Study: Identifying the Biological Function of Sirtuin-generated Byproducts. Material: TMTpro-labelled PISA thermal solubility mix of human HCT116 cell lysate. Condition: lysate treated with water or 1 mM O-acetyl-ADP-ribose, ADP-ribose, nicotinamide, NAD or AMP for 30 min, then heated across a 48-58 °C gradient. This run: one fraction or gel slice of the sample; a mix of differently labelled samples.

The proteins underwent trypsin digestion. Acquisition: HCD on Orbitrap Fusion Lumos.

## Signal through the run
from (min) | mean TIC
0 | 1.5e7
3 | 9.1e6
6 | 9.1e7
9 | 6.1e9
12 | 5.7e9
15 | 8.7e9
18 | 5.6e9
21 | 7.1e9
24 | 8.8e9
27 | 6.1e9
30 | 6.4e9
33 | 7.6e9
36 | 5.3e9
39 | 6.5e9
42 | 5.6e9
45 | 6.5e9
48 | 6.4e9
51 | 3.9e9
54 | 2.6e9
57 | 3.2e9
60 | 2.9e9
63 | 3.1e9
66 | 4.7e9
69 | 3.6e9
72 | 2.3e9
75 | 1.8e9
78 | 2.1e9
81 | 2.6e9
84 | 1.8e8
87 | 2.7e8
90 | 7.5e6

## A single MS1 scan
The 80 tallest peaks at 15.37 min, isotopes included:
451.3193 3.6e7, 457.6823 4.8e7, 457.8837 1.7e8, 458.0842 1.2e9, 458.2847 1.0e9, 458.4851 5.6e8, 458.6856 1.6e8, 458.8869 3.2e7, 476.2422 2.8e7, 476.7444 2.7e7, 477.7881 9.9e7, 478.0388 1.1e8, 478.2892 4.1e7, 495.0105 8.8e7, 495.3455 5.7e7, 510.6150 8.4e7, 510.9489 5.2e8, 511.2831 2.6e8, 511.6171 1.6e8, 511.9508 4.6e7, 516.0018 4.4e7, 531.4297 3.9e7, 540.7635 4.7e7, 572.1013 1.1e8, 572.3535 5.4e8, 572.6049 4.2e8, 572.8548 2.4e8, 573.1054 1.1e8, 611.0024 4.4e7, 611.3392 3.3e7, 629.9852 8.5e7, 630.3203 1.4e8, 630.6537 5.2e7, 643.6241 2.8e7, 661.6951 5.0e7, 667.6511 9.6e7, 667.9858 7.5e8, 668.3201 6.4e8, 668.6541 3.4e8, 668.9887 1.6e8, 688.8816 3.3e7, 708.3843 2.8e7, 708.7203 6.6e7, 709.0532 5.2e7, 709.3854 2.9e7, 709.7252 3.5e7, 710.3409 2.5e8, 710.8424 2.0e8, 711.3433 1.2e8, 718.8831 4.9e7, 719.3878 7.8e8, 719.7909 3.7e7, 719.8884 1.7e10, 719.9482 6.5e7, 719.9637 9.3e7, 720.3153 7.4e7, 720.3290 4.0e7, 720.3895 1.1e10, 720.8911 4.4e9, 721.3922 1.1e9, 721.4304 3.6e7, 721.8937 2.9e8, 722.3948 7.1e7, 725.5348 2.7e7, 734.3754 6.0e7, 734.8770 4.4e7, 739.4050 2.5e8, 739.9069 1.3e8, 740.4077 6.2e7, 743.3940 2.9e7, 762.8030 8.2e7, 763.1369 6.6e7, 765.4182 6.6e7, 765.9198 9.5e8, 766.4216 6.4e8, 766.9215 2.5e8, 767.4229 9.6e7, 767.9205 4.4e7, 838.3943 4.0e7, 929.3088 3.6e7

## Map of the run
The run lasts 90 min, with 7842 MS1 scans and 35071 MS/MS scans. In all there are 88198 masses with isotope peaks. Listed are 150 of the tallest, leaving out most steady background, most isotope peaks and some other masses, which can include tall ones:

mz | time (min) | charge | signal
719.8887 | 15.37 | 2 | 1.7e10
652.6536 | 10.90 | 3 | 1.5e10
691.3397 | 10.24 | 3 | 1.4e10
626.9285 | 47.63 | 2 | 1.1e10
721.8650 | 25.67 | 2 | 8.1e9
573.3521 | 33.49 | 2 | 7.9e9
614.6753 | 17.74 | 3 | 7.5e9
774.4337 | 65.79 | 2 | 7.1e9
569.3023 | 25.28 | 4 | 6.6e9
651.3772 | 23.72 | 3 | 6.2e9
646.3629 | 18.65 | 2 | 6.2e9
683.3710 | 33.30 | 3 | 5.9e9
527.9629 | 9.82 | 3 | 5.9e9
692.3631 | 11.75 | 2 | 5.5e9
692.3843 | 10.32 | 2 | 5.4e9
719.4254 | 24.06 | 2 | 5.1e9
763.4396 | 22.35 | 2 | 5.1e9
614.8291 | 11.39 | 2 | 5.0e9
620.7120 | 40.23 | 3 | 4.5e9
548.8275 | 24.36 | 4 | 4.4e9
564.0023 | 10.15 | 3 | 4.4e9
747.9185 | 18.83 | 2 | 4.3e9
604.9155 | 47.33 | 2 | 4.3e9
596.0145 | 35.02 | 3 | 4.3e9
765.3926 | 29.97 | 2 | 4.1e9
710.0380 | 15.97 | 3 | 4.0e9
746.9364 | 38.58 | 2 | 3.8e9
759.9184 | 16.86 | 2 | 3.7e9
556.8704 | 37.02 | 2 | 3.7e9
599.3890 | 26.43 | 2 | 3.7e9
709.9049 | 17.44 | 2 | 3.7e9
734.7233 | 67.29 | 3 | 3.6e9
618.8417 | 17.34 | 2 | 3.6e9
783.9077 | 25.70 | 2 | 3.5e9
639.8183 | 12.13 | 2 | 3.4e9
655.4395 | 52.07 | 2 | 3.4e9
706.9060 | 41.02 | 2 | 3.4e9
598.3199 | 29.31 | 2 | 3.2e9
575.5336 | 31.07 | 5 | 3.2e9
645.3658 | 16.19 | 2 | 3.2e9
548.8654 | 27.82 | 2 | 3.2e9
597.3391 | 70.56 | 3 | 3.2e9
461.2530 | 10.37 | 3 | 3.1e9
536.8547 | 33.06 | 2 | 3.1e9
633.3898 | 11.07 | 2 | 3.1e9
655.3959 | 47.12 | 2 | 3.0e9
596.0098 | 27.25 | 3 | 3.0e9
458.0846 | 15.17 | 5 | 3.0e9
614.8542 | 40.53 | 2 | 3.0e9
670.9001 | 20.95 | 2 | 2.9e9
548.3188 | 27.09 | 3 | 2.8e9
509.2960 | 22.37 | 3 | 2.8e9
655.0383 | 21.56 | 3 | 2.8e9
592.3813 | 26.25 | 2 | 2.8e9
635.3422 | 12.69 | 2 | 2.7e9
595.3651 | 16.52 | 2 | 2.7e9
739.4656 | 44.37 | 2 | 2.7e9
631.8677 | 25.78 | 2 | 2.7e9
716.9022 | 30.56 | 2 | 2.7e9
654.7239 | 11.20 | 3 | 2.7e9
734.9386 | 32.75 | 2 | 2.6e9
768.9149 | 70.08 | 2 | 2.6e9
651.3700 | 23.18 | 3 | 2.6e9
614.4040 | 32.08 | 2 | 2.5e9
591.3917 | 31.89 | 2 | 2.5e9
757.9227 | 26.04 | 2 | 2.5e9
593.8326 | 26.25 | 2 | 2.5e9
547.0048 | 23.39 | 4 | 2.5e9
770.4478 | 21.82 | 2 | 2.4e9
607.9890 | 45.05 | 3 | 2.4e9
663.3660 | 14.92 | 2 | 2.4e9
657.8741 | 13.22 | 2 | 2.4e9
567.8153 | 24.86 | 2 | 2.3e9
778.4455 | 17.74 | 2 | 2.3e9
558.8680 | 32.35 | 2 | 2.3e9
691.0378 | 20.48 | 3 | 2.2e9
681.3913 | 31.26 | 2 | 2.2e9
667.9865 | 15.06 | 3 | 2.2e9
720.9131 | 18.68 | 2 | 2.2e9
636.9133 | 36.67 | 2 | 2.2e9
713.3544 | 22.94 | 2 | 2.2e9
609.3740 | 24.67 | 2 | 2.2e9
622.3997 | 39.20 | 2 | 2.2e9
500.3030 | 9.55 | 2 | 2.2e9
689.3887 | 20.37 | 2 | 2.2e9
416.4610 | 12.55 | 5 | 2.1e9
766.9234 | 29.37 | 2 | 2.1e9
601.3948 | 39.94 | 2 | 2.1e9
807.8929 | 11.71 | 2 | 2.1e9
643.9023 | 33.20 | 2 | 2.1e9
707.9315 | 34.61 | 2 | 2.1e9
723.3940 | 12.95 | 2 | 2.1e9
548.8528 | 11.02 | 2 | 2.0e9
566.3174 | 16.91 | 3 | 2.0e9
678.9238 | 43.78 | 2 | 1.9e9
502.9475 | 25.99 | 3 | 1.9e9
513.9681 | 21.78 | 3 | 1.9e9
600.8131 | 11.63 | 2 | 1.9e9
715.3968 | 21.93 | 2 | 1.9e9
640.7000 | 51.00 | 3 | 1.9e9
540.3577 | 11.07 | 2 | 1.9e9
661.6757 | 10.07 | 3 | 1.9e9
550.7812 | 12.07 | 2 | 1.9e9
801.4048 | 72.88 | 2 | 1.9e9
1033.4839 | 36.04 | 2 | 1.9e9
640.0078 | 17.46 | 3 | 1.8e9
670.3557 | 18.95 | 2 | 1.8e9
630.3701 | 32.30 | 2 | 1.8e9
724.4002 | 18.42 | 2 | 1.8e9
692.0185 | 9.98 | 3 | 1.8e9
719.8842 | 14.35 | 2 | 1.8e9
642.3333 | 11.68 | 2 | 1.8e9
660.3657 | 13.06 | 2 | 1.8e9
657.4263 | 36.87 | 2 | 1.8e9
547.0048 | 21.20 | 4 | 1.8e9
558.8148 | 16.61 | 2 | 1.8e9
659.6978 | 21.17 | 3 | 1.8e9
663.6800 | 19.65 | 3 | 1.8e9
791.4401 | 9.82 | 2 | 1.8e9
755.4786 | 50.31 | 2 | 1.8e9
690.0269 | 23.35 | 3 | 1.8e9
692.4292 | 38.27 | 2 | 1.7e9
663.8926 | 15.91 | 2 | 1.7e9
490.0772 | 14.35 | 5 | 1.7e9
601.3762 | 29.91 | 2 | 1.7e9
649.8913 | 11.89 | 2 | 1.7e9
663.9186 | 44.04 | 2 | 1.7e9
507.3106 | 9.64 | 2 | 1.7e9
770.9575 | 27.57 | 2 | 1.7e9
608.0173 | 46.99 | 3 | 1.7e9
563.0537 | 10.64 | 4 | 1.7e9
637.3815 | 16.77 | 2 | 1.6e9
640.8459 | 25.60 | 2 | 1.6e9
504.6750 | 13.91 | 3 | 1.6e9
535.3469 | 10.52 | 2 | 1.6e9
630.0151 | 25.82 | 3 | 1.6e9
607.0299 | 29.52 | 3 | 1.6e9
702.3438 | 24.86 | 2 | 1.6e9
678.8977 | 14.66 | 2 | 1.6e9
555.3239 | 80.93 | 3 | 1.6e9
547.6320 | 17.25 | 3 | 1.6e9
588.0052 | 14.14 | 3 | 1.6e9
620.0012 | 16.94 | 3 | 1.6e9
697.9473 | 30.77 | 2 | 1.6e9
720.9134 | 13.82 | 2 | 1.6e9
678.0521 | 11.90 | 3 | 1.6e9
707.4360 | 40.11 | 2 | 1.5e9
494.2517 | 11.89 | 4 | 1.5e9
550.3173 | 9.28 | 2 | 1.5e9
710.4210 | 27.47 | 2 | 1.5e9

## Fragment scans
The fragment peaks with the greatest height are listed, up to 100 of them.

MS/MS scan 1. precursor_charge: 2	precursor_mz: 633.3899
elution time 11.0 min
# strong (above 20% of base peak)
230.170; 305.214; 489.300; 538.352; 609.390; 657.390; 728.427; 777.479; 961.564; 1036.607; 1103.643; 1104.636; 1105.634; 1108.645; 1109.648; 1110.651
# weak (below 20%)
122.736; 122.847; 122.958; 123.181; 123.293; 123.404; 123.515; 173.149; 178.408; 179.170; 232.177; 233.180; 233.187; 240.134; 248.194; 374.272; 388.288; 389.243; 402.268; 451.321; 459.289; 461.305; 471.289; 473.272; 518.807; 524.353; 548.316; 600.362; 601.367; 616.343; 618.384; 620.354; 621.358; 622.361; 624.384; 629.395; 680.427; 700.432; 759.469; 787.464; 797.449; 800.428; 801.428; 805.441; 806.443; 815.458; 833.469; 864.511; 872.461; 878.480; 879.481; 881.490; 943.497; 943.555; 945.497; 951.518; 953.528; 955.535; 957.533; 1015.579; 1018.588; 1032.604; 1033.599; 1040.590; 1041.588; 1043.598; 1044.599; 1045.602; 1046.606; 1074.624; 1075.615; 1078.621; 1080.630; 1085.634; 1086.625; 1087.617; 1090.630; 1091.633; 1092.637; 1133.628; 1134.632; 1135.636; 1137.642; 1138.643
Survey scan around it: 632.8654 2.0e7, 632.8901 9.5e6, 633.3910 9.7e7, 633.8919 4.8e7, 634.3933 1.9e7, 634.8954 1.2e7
Ion assignments:
- y1, 451.321
- y2, 538.352
- y3, 609.390
- y4, 680.427
- y5, 777.479
- y5²⁺, 389.243
- y6, 864.511
- b1, 402.268
- b2, 489.300
- b4, 657.390
- b5, 728.427
- b6, 815.458
- y5-H2O, 759.469
- b2-H2O, 471.289
- b6-H2O, 797.449
- a1, 374.272
- a2, 461.305
- a4, 629.395
- a5, 700.432
- a6, 787.464
- parent-H2O²⁺, 624.384
- PAA internal, 240.134
- intact tag, 305.214
Best match: (+304.21)-PSPAASK(+304.21)
Est. probability: 0.99
Next best: none
Source protein: Thioredoxin-dependent peroxide reductase, mitochondrial (PRDX3, P30048)

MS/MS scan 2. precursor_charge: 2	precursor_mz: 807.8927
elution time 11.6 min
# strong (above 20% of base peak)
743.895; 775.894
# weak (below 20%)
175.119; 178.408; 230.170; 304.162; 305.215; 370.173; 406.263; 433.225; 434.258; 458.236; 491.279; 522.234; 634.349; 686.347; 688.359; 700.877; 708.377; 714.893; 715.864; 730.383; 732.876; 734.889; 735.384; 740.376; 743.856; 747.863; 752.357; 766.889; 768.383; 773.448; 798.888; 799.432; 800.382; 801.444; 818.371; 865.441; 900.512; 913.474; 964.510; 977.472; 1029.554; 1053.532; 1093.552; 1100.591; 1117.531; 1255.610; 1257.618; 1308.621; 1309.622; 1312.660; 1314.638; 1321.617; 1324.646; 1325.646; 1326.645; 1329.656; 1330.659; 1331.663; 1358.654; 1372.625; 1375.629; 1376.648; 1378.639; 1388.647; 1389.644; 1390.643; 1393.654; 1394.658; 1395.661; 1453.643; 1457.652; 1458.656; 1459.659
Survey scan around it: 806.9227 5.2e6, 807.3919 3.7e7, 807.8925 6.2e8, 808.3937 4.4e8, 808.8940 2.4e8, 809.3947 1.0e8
Ion assignments:
- y1, 175.119
- y2, 304.162
- y4, 522.234
- y8, 977.472
- b1, 434.258
- b2, 491.279
- b4, 752.357
- b5, 865.441
- b6, 964.510
- b7, 1093.552
- y4-CH4SO, 458.236
- y6-CH4SO, 686.347
- y7-CH4SO, 799.432
- y8-CH4SO, 913.474
- y10-CH4SO, 1117.531
- b4-CH4SO, 688.359
- b5-CH4SO, 801.444
- b6-CH4SO, 900.512
- b7-CH4SO, 1029.554
- b8-CH4SO, 1100.591
- a1, 406.263
- parent-CH4SO²⁺, 775.894
- parent-H2O²⁺, 798.888
- intact tag, 305.215
Best match: (+304.21)-EGM(+15.99)NIVEAM(+15.99)ER
Est. probability: 0.90
Next best: none
Source protein: Peptidyl-prolyl cis-trans isomerase A (PPIA, P62937)

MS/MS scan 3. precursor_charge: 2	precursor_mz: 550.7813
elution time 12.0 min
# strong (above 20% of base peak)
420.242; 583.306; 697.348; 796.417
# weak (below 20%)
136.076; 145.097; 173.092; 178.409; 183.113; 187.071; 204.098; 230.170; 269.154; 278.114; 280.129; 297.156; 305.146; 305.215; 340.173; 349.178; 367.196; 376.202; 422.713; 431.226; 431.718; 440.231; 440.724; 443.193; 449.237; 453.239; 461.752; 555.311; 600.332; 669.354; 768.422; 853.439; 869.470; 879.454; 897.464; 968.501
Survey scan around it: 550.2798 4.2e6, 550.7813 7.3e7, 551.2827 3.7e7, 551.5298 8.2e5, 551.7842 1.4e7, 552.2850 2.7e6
Ion assignments:
- y2, 204.098
- y3, 305.146
- b1, 420.242
- b2, 583.306
- b3, 697.348
- b4, 796.417
- b5, 897.464
- b6, 968.501
- y2-NH3, 187.071
- b5-H2O, 879.454
- a2, 555.311
- a3, 669.354
- a4, 768.422
- a5, 869.470
- TA-CO internal, 145.097
- TA internal, 173.092
- YN internal, 278.114
- immonium Y, 136.076
- intact tag, 305.215
Best match: (+304.21)-DYNVTAN
Est. probability: 0.99
Next best: none
Source protein: L-lactate dehydrogenase A chain (LDHA, P00338)

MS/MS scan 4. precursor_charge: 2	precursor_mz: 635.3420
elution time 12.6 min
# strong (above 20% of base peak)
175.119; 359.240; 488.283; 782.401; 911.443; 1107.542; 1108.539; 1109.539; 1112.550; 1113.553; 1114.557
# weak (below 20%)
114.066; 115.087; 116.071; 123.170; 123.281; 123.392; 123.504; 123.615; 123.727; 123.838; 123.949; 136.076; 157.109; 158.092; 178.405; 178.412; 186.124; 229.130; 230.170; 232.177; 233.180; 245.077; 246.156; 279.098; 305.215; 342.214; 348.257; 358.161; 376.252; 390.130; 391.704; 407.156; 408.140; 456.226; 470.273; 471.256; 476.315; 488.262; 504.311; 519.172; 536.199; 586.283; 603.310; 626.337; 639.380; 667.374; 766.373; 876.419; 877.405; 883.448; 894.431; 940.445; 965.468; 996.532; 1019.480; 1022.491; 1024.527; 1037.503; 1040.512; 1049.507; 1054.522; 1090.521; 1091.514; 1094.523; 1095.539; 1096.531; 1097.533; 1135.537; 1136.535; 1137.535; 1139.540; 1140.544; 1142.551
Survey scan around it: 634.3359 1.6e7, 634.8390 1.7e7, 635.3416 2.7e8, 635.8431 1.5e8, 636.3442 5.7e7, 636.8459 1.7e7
Ion assignments:
- y1, 175.119
- y2, 246.156
- y3, 359.240
- y4, 488.283
- y5, 603.310
- y6, 766.373
- y7, 894.431
- b1, 376.252
- b2, 504.311
- b3, 667.374
- b4, 782.401
- b5, 911.443
- b6, 1024.527
- y1-H2O, 157.109
- y1-NH3, 158.092
- y2-NH3, 229.130
- y3-NH3, 342.214
- y4-H2O, 470.273
- y4-NH3, 471.256
- y5-NH3, 586.283
- y7-H2O, 876.419
- y7-NH3, 877.405
- a1, 348.257
- a2, 476.315
- a3, 639.380
- a5, 883.448
- a6, 996.532
- parent-H2O²⁺, 626.337
- DEL internal, 358.161
- YDE-H2O internal, 390.130
- QYD internal, 407.156
- YDE internal, 408.140
- QYDE internal, 536.199
- immonium Y, 136.076
- intact tag, 305.215
Best match: (+304.21)-AQYDELAR
Est. probability: 0.99
Next best: none
Source protein: Keratin, type I cytoskeletal 18 (KRT18, P05783) (or a close relative)

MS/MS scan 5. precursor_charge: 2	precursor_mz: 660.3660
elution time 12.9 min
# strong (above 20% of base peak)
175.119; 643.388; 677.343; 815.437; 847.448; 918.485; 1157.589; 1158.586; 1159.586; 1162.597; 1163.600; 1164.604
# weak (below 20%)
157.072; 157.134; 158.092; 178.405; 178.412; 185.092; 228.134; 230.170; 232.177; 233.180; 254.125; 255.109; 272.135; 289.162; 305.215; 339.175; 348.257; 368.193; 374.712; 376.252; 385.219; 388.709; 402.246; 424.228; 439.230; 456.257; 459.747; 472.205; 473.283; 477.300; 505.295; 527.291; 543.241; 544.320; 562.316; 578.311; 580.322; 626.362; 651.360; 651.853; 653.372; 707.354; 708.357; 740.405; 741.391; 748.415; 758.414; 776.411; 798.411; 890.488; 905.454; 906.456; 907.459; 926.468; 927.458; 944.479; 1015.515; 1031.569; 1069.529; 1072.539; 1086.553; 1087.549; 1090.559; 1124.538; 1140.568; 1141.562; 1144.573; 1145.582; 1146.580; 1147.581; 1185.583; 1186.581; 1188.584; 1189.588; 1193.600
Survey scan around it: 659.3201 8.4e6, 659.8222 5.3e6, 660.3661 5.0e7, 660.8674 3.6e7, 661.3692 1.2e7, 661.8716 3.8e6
Ion assignments:
- y1, 175.119
- y2, 289.162
- y3, 402.246
- y4, 473.283
- y5, 544.320
- y6, 643.388
- y7, 758.414
- y8, 815.437
- y9, 944.479
- b1, 376.252
- b2, 505.295
- b3, 562.316
- b4, 677.343
- b5, 776.411
- b6, 847.448
- b7, 918.485
- b8, 1031.569
- y1-NH3, 158.092
- y2-NH3, 272.135
- y3-NH3, 385.219
- y4-NH3, 456.257
- y5-NH3, 527.291
- y6-NH3, 626.362
- y7-H2O, 740.405
- y7-NH3, 741.391
- y8-NH3, 798.411
- y9-H2O, 926.468
- y9-NH3, 927.458
- a1, 348.257
- a2, 477.300
- a5, 748.415
- a7, 890.488
- parent-H2O²⁺, 651.360
- parent-NH3²⁺, 651.853
- intact tag, 305.215
Best match: (+304.21)-AEGDVAALNR
Est. probability: 0.99
Next best: none
Source protein: Tropomyosin alpha-4 chain (TPM4, P67936)

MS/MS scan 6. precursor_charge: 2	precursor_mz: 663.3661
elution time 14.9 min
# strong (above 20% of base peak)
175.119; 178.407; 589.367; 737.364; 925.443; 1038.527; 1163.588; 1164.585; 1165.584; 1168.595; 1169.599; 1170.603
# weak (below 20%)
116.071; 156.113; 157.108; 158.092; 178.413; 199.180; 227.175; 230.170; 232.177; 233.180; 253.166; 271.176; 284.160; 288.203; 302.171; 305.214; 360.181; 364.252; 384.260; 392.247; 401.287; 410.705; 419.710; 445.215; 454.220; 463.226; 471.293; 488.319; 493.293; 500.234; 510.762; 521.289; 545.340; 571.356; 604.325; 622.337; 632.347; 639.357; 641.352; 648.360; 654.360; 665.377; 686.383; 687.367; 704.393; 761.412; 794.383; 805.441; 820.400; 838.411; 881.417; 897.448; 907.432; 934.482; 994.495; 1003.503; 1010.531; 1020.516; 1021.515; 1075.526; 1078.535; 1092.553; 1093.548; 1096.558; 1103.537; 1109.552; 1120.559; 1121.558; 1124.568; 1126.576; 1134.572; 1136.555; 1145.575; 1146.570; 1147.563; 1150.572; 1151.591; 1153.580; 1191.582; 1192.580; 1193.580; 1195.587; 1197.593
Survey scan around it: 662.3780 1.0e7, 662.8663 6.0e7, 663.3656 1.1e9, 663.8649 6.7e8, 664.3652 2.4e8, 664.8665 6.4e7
Ion assignments:
- y1, 175.119
- y2, 288.203
- y3, 401.287
- y4, 488.319
- y5, 589.367
- y6, 704.393
- y7, 805.441
- y8, 934.482
- b1, 392.247
- b2, 521.289
- b3, 622.337
- b4, 737.364
- b5, 838.411
- b6, 925.443
- b7, 1038.527
- y1-H2O, 157.108
- y1-NH3, 158.092
- y2-NH3, 271.176
- y3-NH3, 384.260
- y4-NH3, 471.293
- y5-H2O, 571.356
- y6-H2O, 686.383
- y6-NH3, 687.367
- b3-H2O, 604.325
- b5-H2O, 820.400
- b6-H2O, 907.432
- b7-H2O, 1020.516
- a1, 364.252
- a2, 493.293
- a6, 897.448
- a7, 1010.531
- parent-H2O²⁺, 654.360
- TSL-H2O internal, 284.160
- TSL internal, 302.171
- intact tag, 305.214
- b7-H2O M+1, 1021.515
Best match: (+304.21)-SETDTSLIR
Est. probability: 0.99
Next best: none
Source protein: T-complex protein 1 subunit zeta (CCT6A, P40227)

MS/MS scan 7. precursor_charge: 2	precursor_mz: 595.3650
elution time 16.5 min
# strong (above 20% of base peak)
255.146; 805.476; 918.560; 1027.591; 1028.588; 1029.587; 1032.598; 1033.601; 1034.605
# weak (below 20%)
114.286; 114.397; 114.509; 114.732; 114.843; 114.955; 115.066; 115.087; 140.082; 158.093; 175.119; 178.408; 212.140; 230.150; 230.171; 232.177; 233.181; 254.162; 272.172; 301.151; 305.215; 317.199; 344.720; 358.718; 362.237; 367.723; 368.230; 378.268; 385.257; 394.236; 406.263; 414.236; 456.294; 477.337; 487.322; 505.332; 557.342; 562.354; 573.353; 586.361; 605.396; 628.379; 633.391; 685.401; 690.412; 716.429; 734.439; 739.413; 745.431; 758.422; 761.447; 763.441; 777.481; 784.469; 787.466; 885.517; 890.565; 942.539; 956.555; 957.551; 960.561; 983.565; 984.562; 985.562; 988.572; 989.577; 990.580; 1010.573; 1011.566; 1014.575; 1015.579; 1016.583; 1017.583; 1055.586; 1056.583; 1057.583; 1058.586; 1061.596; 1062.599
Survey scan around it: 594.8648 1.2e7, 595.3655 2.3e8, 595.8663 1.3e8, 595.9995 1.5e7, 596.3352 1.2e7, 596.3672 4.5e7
Ion assignments:
- y1, 175.119
- y2, 272.172
- y3, 385.257
- y4, 456.294
- y5, 557.342
- y6, 628.379
- y7, 685.401
- y8, 784.469
- b1, 406.263
- b2, 505.332
- b3, 562.354
- b4, 633.391
- b5, 734.439
- b6, 805.476
- b7, 918.560
- y1-NH3, 158.093
- y2-H2O, 254.162
- y2-NH3, 255.146
- y3-NH3, 368.230
- b2-H2O, 487.322
- b5-H2O, 716.429
- b6-H2O, 787.466
- a1, 378.268
- a2, 477.337
- a4, 605.396
- a6, 777.481
- a7, 890.565
- parent-H2O²⁺, 586.361
- GATA internal, 301.151
- intact tag, 305.215
Best match: (+304.21)-TVGATALPR
Est. probability: 0.99
Next best: none
Source protein: T-complex protein 1 subunit theta (CCT8, P50990)

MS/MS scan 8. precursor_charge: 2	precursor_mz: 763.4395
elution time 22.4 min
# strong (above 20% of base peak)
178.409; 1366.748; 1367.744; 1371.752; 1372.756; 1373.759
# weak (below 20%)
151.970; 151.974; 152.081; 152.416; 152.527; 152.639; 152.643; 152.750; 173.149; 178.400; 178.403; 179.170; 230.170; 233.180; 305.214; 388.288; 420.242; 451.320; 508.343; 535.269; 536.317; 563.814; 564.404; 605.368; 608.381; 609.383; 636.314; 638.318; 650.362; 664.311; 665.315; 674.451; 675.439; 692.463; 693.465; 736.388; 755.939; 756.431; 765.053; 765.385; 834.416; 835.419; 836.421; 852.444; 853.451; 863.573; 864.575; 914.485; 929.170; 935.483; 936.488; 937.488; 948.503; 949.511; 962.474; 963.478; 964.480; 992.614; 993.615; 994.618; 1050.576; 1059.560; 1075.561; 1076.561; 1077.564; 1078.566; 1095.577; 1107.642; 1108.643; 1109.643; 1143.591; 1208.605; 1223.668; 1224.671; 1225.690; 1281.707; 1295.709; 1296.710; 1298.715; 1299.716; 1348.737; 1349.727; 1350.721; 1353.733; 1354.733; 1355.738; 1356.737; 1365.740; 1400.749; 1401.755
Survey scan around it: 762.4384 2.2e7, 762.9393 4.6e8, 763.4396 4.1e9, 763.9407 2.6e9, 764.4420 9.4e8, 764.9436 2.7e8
Ion assignments:
- y1, 451.320
- y2, 564.404
- y3, 692.463
- b1, 420.242
- b2, 535.269
- b3, 664.311
- b5, 834.416
- b6, 962.474
- b7, 1075.561
- y3-H2O, 674.451
- y3-NH3, 675.439
- a3, 636.314
- intact tag, 305.214
Best match: (+304.21)-DDEVAQLK(+304.21)
Est. probability: 0.70
Next best: none
Source protein: L-lactate dehydrogenase B chain (LDHB, P07195), if the peptide is right

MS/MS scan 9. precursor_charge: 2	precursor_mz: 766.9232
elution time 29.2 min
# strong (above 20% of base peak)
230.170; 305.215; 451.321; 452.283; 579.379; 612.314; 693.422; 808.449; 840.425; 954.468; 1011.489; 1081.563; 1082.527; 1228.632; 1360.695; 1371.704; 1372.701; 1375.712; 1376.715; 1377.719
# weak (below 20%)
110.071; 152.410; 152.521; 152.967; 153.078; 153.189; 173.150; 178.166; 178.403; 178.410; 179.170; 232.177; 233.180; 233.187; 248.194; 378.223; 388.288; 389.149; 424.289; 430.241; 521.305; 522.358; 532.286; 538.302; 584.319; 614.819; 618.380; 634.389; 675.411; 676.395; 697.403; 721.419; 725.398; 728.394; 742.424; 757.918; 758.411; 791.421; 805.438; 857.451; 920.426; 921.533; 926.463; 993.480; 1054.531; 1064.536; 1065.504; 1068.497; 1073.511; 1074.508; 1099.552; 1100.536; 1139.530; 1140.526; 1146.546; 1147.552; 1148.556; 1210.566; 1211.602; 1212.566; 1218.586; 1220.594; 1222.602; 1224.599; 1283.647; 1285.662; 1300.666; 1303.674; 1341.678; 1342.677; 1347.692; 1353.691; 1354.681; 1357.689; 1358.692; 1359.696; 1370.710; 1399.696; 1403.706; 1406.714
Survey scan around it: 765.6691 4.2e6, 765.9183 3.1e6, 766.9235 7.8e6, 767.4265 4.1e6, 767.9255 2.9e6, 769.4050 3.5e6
Ion assignments:
- y1, 451.321
- y2, 522.358
- y3, 579.379
- y4, 693.422
- y5, 808.449
- y6, 921.533
- y7, 1081.563
- b1, 452.283
- b2, 612.314
- b3, 725.398
- b4, 840.425
- b5, 954.468
- b6, 1011.489
- b7, 1082.527
- y4-H2O, 675.411
- y4-NH3, 676.395
- y5-NH3, 791.421
- y7-H2O²⁺, 532.286
- b6-H2O, 993.480
- b7-NH3, 1065.504
- a1, 424.289
- a2, 584.319
- a3, 697.403
- a7, 1054.531
- parent-H2O²⁺, 757.918
- parent-NH3²⁺, 758.411
- C(+57.02)LD internal, 389.149
- intact tag, 305.215
Best match: (+304.21)-FC(+57.02)LDNGAK(+304.21)
Est. probability: 0.99
Next best: none
Source protein: Phosphoglycerate kinase 1 (PGK1, P00558)

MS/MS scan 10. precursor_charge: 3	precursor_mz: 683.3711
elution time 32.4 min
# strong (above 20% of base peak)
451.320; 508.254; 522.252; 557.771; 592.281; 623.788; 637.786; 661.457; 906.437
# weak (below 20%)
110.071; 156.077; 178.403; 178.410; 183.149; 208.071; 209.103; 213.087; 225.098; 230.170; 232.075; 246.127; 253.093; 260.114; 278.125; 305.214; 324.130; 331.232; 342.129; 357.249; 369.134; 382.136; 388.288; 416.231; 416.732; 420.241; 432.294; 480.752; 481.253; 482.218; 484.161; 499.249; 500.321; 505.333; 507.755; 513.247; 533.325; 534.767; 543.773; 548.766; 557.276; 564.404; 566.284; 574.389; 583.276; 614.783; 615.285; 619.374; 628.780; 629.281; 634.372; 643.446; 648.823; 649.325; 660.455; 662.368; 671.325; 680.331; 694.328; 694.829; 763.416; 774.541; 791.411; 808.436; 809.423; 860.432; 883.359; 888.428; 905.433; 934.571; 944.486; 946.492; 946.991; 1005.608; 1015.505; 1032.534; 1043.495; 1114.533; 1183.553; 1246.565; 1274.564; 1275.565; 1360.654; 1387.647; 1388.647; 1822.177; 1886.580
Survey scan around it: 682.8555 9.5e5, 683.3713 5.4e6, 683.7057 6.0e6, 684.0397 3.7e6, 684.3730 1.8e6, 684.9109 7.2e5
Ion assignments:
- y1, 451.320
- y2, 564.404
- y3, 661.457
- y3²⁺, 331.232
- y4, 774.541
- y5, 934.571
- y6, 1005.608
- b1, 420.241
- b2, 533.325
- b3, 662.368
- b4, 791.411
- b5, 906.437
- b6, 1043.495
- b6²⁺, 522.252
- b7, 1114.533
- b7²⁺, 557.771
- b8, 1274.564
- b8²⁺, 637.786
- b9, 1387.647
- b9²⁺, 694.328
- y3-H2O, 643.446
- b5-H2O, 888.428
- b6-H2O²⁺, 513.247
- b7-H2O²⁺, 548.766
- b8-H2O²⁺, 628.780
- a2, 505.333
- a3, 634.372
- a4, 763.416
- a6, 1015.505
- a8, 1246.565
- HA internal, 209.103
- DH-CO internal, 225.098
- AC(+57.02) internal, 232.075
- DH internal, 253.093
- DHA internal, 324.130
- HAC(+57.02) internal, 369.134
- EDH internal, 382.136
- HAC(+57.02)I internal, 482.218
- DHAC(+57.02) internal, 484.161
- immonium H, 110.071
- intact tag, 305.214
- b8-H2O²⁺ M+1, 629.281
- b9²⁺ M+1, 694.829
- b8 M+1, 1275.565
- b9 M+1, 1388.647
Best match: (+304.21)-DLEEDHAC(+57.02)IPIK(+304.21)
Est. probability: 0.99
Next best: none
Source protein: Elongation factor 2 (EEF2, P13639)

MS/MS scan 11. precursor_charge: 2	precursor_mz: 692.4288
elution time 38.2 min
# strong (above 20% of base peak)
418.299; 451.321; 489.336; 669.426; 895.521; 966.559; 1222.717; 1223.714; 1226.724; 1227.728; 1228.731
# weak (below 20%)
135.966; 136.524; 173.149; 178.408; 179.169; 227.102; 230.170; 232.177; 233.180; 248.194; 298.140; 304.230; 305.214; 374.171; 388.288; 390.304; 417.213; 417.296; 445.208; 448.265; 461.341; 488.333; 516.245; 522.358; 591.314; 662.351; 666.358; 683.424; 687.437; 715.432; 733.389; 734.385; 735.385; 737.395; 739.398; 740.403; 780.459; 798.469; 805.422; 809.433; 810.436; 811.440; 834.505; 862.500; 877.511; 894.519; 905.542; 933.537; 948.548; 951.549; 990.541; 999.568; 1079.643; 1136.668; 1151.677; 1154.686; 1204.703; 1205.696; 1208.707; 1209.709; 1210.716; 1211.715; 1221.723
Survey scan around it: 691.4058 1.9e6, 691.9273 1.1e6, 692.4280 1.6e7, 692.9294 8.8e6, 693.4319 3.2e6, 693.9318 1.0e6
Ion assignments:
- y1, 451.321
- y2, 522.358
- y3, 669.426
- y4, 798.469
- y5, 895.521
- y5²⁺, 448.265
- y6, 966.559
- b1, 418.299
- b2, 489.336
- b4, 715.432
- b5, 862.500
- b6, 933.537
- y4-H2O, 780.459
- y5-H2O, 877.511
- y6-H2O, 948.548
- a1, 390.304
- a2, 461.341
- a4, 687.437
- a5, 834.505
- a6, 905.542
- parent-H2O²⁺, 683.424
- PE internal, 227.102
- APE internal, 298.140
- PEF internal, 374.171
- APEF internal, 445.208
- intact tag, 305.214
Best match: (+304.21)-LAPEFAK(+304.21)
Est. probability: 0.99
Next best: none
Source protein: Peroxiredoxin-6 (PRDX6, P30041)

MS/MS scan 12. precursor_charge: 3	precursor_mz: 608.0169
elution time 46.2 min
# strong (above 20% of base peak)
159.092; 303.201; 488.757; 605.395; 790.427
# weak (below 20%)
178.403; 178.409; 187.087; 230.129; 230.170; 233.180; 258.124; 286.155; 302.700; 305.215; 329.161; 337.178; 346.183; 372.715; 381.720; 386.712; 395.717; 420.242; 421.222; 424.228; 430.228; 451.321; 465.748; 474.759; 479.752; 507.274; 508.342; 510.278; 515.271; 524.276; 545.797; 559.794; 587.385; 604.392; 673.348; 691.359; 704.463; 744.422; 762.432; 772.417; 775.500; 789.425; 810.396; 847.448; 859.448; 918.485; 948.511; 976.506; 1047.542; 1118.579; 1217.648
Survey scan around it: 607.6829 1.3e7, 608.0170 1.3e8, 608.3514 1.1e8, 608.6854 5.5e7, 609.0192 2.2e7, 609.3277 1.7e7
Ion assignments:
- y1, 451.321
- y2, 508.342
- y3, 605.395
- y3²⁺, 303.201
- y4, 704.463
- y5, 775.500
- b1, 420.242
- b2, 507.274
- b4, 691.359
- b5, 790.427
- b6, 976.506
- b7, 1047.542
- b8, 1118.579
- b9, 1217.648
- y3-H2O, 587.385
- b4-H2O, 673.348
- b5-H2O, 772.417
- a5, 762.432
- a6, 948.511
- WA-CO internal, 230.129
- WA internal, 258.124
- VW internal, 286.155
- WAA internal, 329.161
- immonium W, 159.092
- intact tag, 305.215
Best match: (+304.21)-DSPSVWAAVPGK(+304.21)
Est. probability: 0.99
Next best: none
Source protein: Profilin-1 (PFN1, P07737)

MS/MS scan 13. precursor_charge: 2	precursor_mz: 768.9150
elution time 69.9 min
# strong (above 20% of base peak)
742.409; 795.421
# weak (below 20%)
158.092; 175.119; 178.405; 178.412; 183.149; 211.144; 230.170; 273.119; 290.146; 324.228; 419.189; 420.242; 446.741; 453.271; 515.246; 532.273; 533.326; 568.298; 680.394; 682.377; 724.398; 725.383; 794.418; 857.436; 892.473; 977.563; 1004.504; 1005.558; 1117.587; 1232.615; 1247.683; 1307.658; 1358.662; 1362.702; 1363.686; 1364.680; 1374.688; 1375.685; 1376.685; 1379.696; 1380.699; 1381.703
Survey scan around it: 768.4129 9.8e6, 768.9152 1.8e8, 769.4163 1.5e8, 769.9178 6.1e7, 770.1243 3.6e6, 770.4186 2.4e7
Ion assignments:
- y1, 175.119
- y2, 290.146
- y3, 419.189
- y4, 532.273
- y6, 742.409
- y7, 857.436
- y8, 1004.504
- y9, 1117.587
- b1, 420.242
- b2, 533.326
- b3, 680.394
- b4, 795.421
- b5, 892.473
- b6, 1005.558
- b8, 1247.683
- b9, 1362.702
- y1-NH3, 158.092
- y2-NH3, 273.119
- y4-NH3, 515.246
- y6-H2O, 724.398
- y6-NH3, 725.383
- a6, 977.563
- PI-CO internal, 183.149
- PI internal, 211.144
- PII internal, 324.228
- PIIE internal, 453.271
- PIIED internal, 568.298
Best match: (+304.21)-DLFDPIIEDR
Est. probability: 0.99
Next best: none
Source protein: Creatine kinase B-type (CKB, P12277)

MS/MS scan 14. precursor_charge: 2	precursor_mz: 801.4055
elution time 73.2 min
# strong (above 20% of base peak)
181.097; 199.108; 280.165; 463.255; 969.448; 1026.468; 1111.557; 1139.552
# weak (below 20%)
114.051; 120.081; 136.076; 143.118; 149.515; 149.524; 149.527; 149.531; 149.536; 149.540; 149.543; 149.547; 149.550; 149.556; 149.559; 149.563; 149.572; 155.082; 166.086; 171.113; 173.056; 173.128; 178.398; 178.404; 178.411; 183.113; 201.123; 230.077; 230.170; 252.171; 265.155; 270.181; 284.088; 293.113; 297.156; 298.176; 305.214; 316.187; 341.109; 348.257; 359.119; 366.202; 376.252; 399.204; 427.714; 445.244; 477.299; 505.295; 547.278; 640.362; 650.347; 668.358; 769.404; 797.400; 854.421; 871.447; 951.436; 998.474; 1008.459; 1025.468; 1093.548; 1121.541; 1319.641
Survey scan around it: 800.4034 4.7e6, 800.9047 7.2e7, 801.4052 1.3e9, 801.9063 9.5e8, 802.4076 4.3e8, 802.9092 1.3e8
Ion assignments:
- y1, 166.086
- y2, 265.155
- y3, 366.202
- y4, 463.255
- b1, 376.252
- b2, 505.295
- b3, 668.358
- b4, 797.400
- b5, 854.421
- b6, 969.448
- b7, 1026.468
- b8, 1139.552
- y4-H2O, 445.244
- b3-H2O, 650.347
- b6-H2O, 951.436
- b7-H2O, 1008.459
- b8-H2O, 1121.541
- b10-H2O, 1319.641
- a1, 348.257
- a2, 477.299
- a3, 640.362
- a4, 769.404
- a7, 998.474
- a8, 1111.557
- GI-CO internal, 143.118
- GI internal, 171.113
- GD internal, 173.056
- TV-CO internal, 173.128
- PT-H2O internal, 181.097
- TV-H2O internal, 183.113
- PT internal, 199.108
- TV internal, 201.123
- GDG internal, 230.077
- PTV-H2O internal, 280.165
- EY internal, 293.113
- PTV internal, 298.176
- EGDG internal, 359.119
- immonium F, 120.081
- immonium Y, 136.076
- intact tag, 305.214
Best match: (+304.21)-AEYEGDGIPTVF
Est. probability: 0.99
Next best: none
Source protein: Bifunctional phosphoribosylaminoimidazole carboxylase/phosphoribosylaminoimidazole succinocarboxamide synthetase (PAICS, P22234)

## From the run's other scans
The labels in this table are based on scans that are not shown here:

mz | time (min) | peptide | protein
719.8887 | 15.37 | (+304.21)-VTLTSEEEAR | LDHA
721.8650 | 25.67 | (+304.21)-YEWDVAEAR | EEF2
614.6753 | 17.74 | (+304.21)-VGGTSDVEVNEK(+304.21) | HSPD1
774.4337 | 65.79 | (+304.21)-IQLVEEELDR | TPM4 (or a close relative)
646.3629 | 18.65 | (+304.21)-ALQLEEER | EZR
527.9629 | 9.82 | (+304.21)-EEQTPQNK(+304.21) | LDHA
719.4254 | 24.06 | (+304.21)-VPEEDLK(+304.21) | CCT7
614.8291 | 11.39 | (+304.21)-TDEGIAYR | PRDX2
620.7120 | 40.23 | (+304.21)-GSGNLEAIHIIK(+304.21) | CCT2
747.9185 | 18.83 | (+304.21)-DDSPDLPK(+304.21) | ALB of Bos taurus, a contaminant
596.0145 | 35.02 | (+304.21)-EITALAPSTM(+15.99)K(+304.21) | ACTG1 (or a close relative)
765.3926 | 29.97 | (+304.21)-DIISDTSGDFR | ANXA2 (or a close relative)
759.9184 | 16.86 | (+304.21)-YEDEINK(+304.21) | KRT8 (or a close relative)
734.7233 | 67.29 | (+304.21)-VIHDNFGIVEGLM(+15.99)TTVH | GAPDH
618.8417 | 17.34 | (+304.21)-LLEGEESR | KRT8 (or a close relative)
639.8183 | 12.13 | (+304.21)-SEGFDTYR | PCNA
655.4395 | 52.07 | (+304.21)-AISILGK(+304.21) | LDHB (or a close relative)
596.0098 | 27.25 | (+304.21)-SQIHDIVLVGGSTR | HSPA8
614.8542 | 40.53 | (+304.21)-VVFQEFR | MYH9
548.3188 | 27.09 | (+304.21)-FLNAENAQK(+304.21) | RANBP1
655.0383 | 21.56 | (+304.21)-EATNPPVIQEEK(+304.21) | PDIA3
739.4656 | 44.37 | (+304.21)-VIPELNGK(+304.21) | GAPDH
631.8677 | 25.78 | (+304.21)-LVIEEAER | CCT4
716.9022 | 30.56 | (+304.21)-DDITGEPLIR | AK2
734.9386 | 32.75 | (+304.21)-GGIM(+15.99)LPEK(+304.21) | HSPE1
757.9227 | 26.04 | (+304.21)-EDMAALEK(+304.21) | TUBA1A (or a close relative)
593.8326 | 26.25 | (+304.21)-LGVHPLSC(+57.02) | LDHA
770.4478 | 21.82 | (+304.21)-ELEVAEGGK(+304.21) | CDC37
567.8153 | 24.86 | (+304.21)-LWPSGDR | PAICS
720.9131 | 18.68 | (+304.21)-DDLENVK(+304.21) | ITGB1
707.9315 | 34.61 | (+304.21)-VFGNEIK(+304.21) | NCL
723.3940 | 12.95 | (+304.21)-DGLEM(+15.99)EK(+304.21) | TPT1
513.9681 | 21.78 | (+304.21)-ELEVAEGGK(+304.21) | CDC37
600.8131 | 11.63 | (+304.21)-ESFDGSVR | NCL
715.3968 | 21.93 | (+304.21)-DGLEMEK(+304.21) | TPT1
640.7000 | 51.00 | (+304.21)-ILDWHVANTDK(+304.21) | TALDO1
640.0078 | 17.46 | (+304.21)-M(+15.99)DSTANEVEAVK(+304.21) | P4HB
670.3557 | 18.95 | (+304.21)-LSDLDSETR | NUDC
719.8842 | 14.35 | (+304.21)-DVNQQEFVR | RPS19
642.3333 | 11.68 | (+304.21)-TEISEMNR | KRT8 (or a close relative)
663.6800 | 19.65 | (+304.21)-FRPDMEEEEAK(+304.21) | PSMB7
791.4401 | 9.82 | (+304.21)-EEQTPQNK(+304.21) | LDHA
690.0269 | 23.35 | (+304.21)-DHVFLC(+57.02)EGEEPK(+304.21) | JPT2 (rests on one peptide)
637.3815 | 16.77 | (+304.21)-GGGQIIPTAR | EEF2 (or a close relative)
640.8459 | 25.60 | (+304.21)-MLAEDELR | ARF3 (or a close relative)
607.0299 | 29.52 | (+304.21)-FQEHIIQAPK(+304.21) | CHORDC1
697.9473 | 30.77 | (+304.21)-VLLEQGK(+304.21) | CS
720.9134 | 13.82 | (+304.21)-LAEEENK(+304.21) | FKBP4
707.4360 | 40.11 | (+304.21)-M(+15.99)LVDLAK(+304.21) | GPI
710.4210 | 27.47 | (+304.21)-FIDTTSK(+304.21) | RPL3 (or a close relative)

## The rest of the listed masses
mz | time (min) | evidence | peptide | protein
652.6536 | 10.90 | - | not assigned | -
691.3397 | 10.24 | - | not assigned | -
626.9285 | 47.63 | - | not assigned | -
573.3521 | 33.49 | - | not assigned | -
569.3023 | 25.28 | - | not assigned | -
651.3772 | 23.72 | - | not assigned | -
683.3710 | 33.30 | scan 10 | (+304.21)-DLEEDHAC(+57.02)IPIK(+304.21) | EEF2
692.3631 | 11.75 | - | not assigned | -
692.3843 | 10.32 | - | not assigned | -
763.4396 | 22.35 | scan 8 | (+304.21)-DDEVAQLK(+304.21) (uncertain) | LDHB, if the peptide is right
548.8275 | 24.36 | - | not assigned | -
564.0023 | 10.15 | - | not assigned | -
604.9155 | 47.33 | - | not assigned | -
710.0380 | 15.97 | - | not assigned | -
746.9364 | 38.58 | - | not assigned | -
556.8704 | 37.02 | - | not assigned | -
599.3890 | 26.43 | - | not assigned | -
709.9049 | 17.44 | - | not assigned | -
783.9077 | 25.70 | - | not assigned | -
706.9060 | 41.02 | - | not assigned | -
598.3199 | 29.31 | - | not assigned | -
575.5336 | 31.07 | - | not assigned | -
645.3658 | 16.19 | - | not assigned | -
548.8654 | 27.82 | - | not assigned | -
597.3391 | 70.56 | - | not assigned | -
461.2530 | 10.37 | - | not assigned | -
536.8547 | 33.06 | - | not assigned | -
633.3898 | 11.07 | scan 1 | (+304.21)-PSPAASK(+304.21) | PRDX3
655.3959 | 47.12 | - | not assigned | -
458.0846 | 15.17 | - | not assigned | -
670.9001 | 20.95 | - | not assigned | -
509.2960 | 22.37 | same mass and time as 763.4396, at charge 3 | (+304.21)-DDEVAQLK(+304.21) (uncertain) | LDHB, if the peptide is right
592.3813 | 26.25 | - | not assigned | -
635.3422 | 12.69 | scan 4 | (+304.21)-AQYDELAR | KRT18 (or a close relative)
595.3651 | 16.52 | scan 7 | (+304.21)-TVGATALPR | CCT8
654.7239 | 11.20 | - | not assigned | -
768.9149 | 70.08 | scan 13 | (+304.21)-DLFDPIIEDR | CKB
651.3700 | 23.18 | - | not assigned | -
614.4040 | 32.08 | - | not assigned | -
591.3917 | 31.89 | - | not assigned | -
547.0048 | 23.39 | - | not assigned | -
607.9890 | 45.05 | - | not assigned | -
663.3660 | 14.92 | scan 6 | (+304.21)-SETDTSLIR | CCT6A
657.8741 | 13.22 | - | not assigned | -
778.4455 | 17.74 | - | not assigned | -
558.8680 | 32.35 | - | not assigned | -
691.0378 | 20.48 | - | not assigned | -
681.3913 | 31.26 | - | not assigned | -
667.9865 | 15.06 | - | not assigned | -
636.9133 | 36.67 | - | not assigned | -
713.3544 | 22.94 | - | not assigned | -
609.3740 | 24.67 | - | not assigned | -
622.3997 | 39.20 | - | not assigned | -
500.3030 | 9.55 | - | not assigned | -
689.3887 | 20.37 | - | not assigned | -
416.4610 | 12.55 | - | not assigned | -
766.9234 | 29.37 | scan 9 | (+304.21)-FC(+57.02)LDNGAK(+304.21) | PGK1
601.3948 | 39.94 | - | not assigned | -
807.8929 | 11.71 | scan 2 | (+304.21)-EGM(+15.99)NIVEAM(+15.99)ER | PPIA
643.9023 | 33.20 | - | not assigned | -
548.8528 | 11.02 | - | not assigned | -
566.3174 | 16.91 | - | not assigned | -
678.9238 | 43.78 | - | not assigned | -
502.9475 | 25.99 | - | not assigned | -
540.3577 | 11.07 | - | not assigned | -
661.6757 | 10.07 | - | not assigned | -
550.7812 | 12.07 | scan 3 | (+304.21)-DYNVTAN | LDHA
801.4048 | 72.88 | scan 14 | (+304.21)-AEYEGDGIPTVF | PAICS
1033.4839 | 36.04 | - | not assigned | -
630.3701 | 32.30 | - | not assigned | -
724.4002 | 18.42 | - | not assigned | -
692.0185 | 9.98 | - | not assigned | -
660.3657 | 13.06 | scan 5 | (+304.21)-AEGDVAALNR | TPM4
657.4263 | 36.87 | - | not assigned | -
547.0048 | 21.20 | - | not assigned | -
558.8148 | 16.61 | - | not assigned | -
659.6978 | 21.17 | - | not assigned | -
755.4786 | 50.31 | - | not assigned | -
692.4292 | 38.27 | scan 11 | (+304.21)-LAPEFAK(+304.21) | PRDX6
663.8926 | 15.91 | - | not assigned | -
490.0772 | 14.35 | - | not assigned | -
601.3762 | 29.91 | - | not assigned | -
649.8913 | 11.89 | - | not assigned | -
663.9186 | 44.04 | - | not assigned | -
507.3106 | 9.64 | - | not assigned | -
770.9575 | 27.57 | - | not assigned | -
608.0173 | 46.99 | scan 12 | (+304.21)-DSPSVWAAVPGK(+304.21) | PFN1
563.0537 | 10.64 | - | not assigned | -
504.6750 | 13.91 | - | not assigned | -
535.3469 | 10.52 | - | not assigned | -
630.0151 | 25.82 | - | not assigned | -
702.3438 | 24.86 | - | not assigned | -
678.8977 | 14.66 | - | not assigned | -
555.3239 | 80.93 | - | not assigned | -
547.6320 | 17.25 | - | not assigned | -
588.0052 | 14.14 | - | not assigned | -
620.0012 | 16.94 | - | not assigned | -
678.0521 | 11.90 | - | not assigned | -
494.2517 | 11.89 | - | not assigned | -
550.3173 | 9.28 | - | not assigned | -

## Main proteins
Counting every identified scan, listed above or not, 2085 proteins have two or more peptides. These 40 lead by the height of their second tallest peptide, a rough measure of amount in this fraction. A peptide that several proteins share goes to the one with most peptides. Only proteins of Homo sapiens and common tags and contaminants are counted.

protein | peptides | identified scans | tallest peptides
Elongation factor 2 (EEF2, P13639) | 26 | 76 | 8.1e9 5.9e9 1.6e9
Actin, cytoplasmic 2 (ACTG1, P63261) | 21 | 45 | 7.1e9 4.3e9 4.3e8
Annexin A2 (ANXA2, P07355) | 10 | 14 | 5.4e9 4.1e9 1.0e9
Keratin, type II cytoskeletal 8 (KRT8, P05787) | 22 | 44 | 3.7e9 3.6e9 1.8e9
L-lactate dehydrogenase B chain (LDHB, P07195) | 12 | 30 | 5.1e9 3.4e9 9.4e8
Glyceraldehyde-3-phosphate dehydrogenase (GAPDH, P04406) | 22 | 63 | 3.6e9 2.7e9 6.6e8
L-lactate dehydrogenase A chain (LDHA, P00338) | 15 | 32 | 1.7e10 2.5e9 1.9e9
Bifunctional phosphoribosylaminoimidazole carboxylase/phosphoribosylaminoimidazole succinocarboxamide synthetase (PAICS, P22234) | 9 | 13 | 2.3e9 1.9e9 1.4e8
Nucleolin (NCL, P19338) | 9 | 11 | 2.1e9 1.9e9 8.7e7
Tropomyosin alpha-4 chain (TPM4, P67936) | 6 | 20 | 7.1e9 1.8e9 3.4e8
Heat shock cognate 71 kDa protein (HSPA8, P11142) | 32 | 46 | 3.0e9 1.7e9 1.1e9
Keratin, type I cytoskeletal 18 (KRT18, P05783) | 17 | 28 | 2.7e9 1.5e9 2.7e8
14-3-3 protein epsilon (YWHAE, P62258) | 14 | 49 | 1.4e9 1.3e9 2.9e8
Ezrin (EZR, P15311) | 20 | 41 | 6.2e9 1.3e9 1.2e9
Albumin (ALB, P02769, Bos taurus), a common contaminant | 23 | 35 | 4.3e9 1.3e9 2.9e8
Phosphoglycerate kinase 1 (PGK1, P00558) | 7 | 13 | 2.1e9 1.3e9 7.3e8
Peptidyl-prolyl cis-trans isomerase A (PPIA, P62937) | 7 | 17 | 2.1e9 1.1e9 6.7e7
Alpha-enolase (ENO1, P06733) | 21 | 44 | 2.6e9 1.0e9 4.1e8
T-complex protein 1 subunit beta (CCT2, P78371) | 12 | 15 | 4.5e9 9.8e8 5.1e8
Peroxiredoxin-6 (PRDX6, P30041) | 11 | 22 | 1.7e9 9.7e8 8.8e8
Myosin-9 (MYH9, P35579) | 44 | 69 | 3.0e9 9.3e8 6.8e8
Protein disulfide-isomerase (P4HB, P07237) | 16 | 35 | 1.8e9 8.6e8 5.4e8
T-complex protein 1 subunit eta (CCT7, Q99832) | 17 | 31 | 5.1e9 8.4e8 2.5e8
Endoplasmin (HSP90B1, P14625) | 21 | 35 | 2.4e9 7.5e8 3.7e8
Chloride intracellular channel protein 1 (CLIC1, O00299) | 6 | 16 | 9.8e8 7.1e8 6.5e8
T-complex protein 1 subunit gamma (CCT3, P49368) | 14 | 30 | 9.1e8 6.4e8 5.2e8
Fructose-bisphosphate aldolase A (ALDOA, P04075) | 17 | 35 | 6.6e8 6.1e8 5.1e8
Protein disulfide-isomerase A3 (PDIA3, P30101) | 10 | 15 | 2.8e9 5.8e8 3.9e8
T-complex protein 1 subunit theta (CCT8, P50990) | 10 | 19 | 2.7e9 5.7e8 5.1e8
A-kinase anchor protein 12 (AKAP12, Q02952) | 35 | 52 | 6.0e8 5.6e8 3.2e8
Trypsin (P00761, Sus scrofa), a common contaminant | 9 | 14 | 5.9e8 5.6e8 2.5e8
Basigin (BSG, P35613) | 4 | 9 | 1.0e9 5.5e8 1.2e8
Transaldolase (TALDO1, P37837) | 4 | 7 | 1.9e9 5.3e8 1.4e7
60 kDa heat shock protein, mitochondrial (HSPD1, P10809) | 18 | 46 | 7.5e9 5.2e8 4.4e8
26S proteasome regulatory subunit 4 (PSMC1, P62191) | 6 | 9 | 7.4e8 5.2e8 6.0e7
Endoplasmic reticulum resident protein 29 (ERP29, P30040) | 5 | 8 | 5.8e8 5.2e8 4.0e6
Glucosidase 2 subunit beta (PRKCSH, P14314) | 15 | 29 | 7.7e8 5.0e8 2.2e8
Parkinson disease protein 7 (PARK7, Q99497) | 6 | 21 | 6.3e8 5.0e8 2.5e6
Peroxiredoxin-2 (PRDX2, P32119) | 3 | 3 | 5.0e9 4.9e8 9.9e5
Glutamate dehydrogenase 1, mitochondrial (GLUD1, P00367) | 10 | 15 | 1.1e9 4.8e8 2.9e8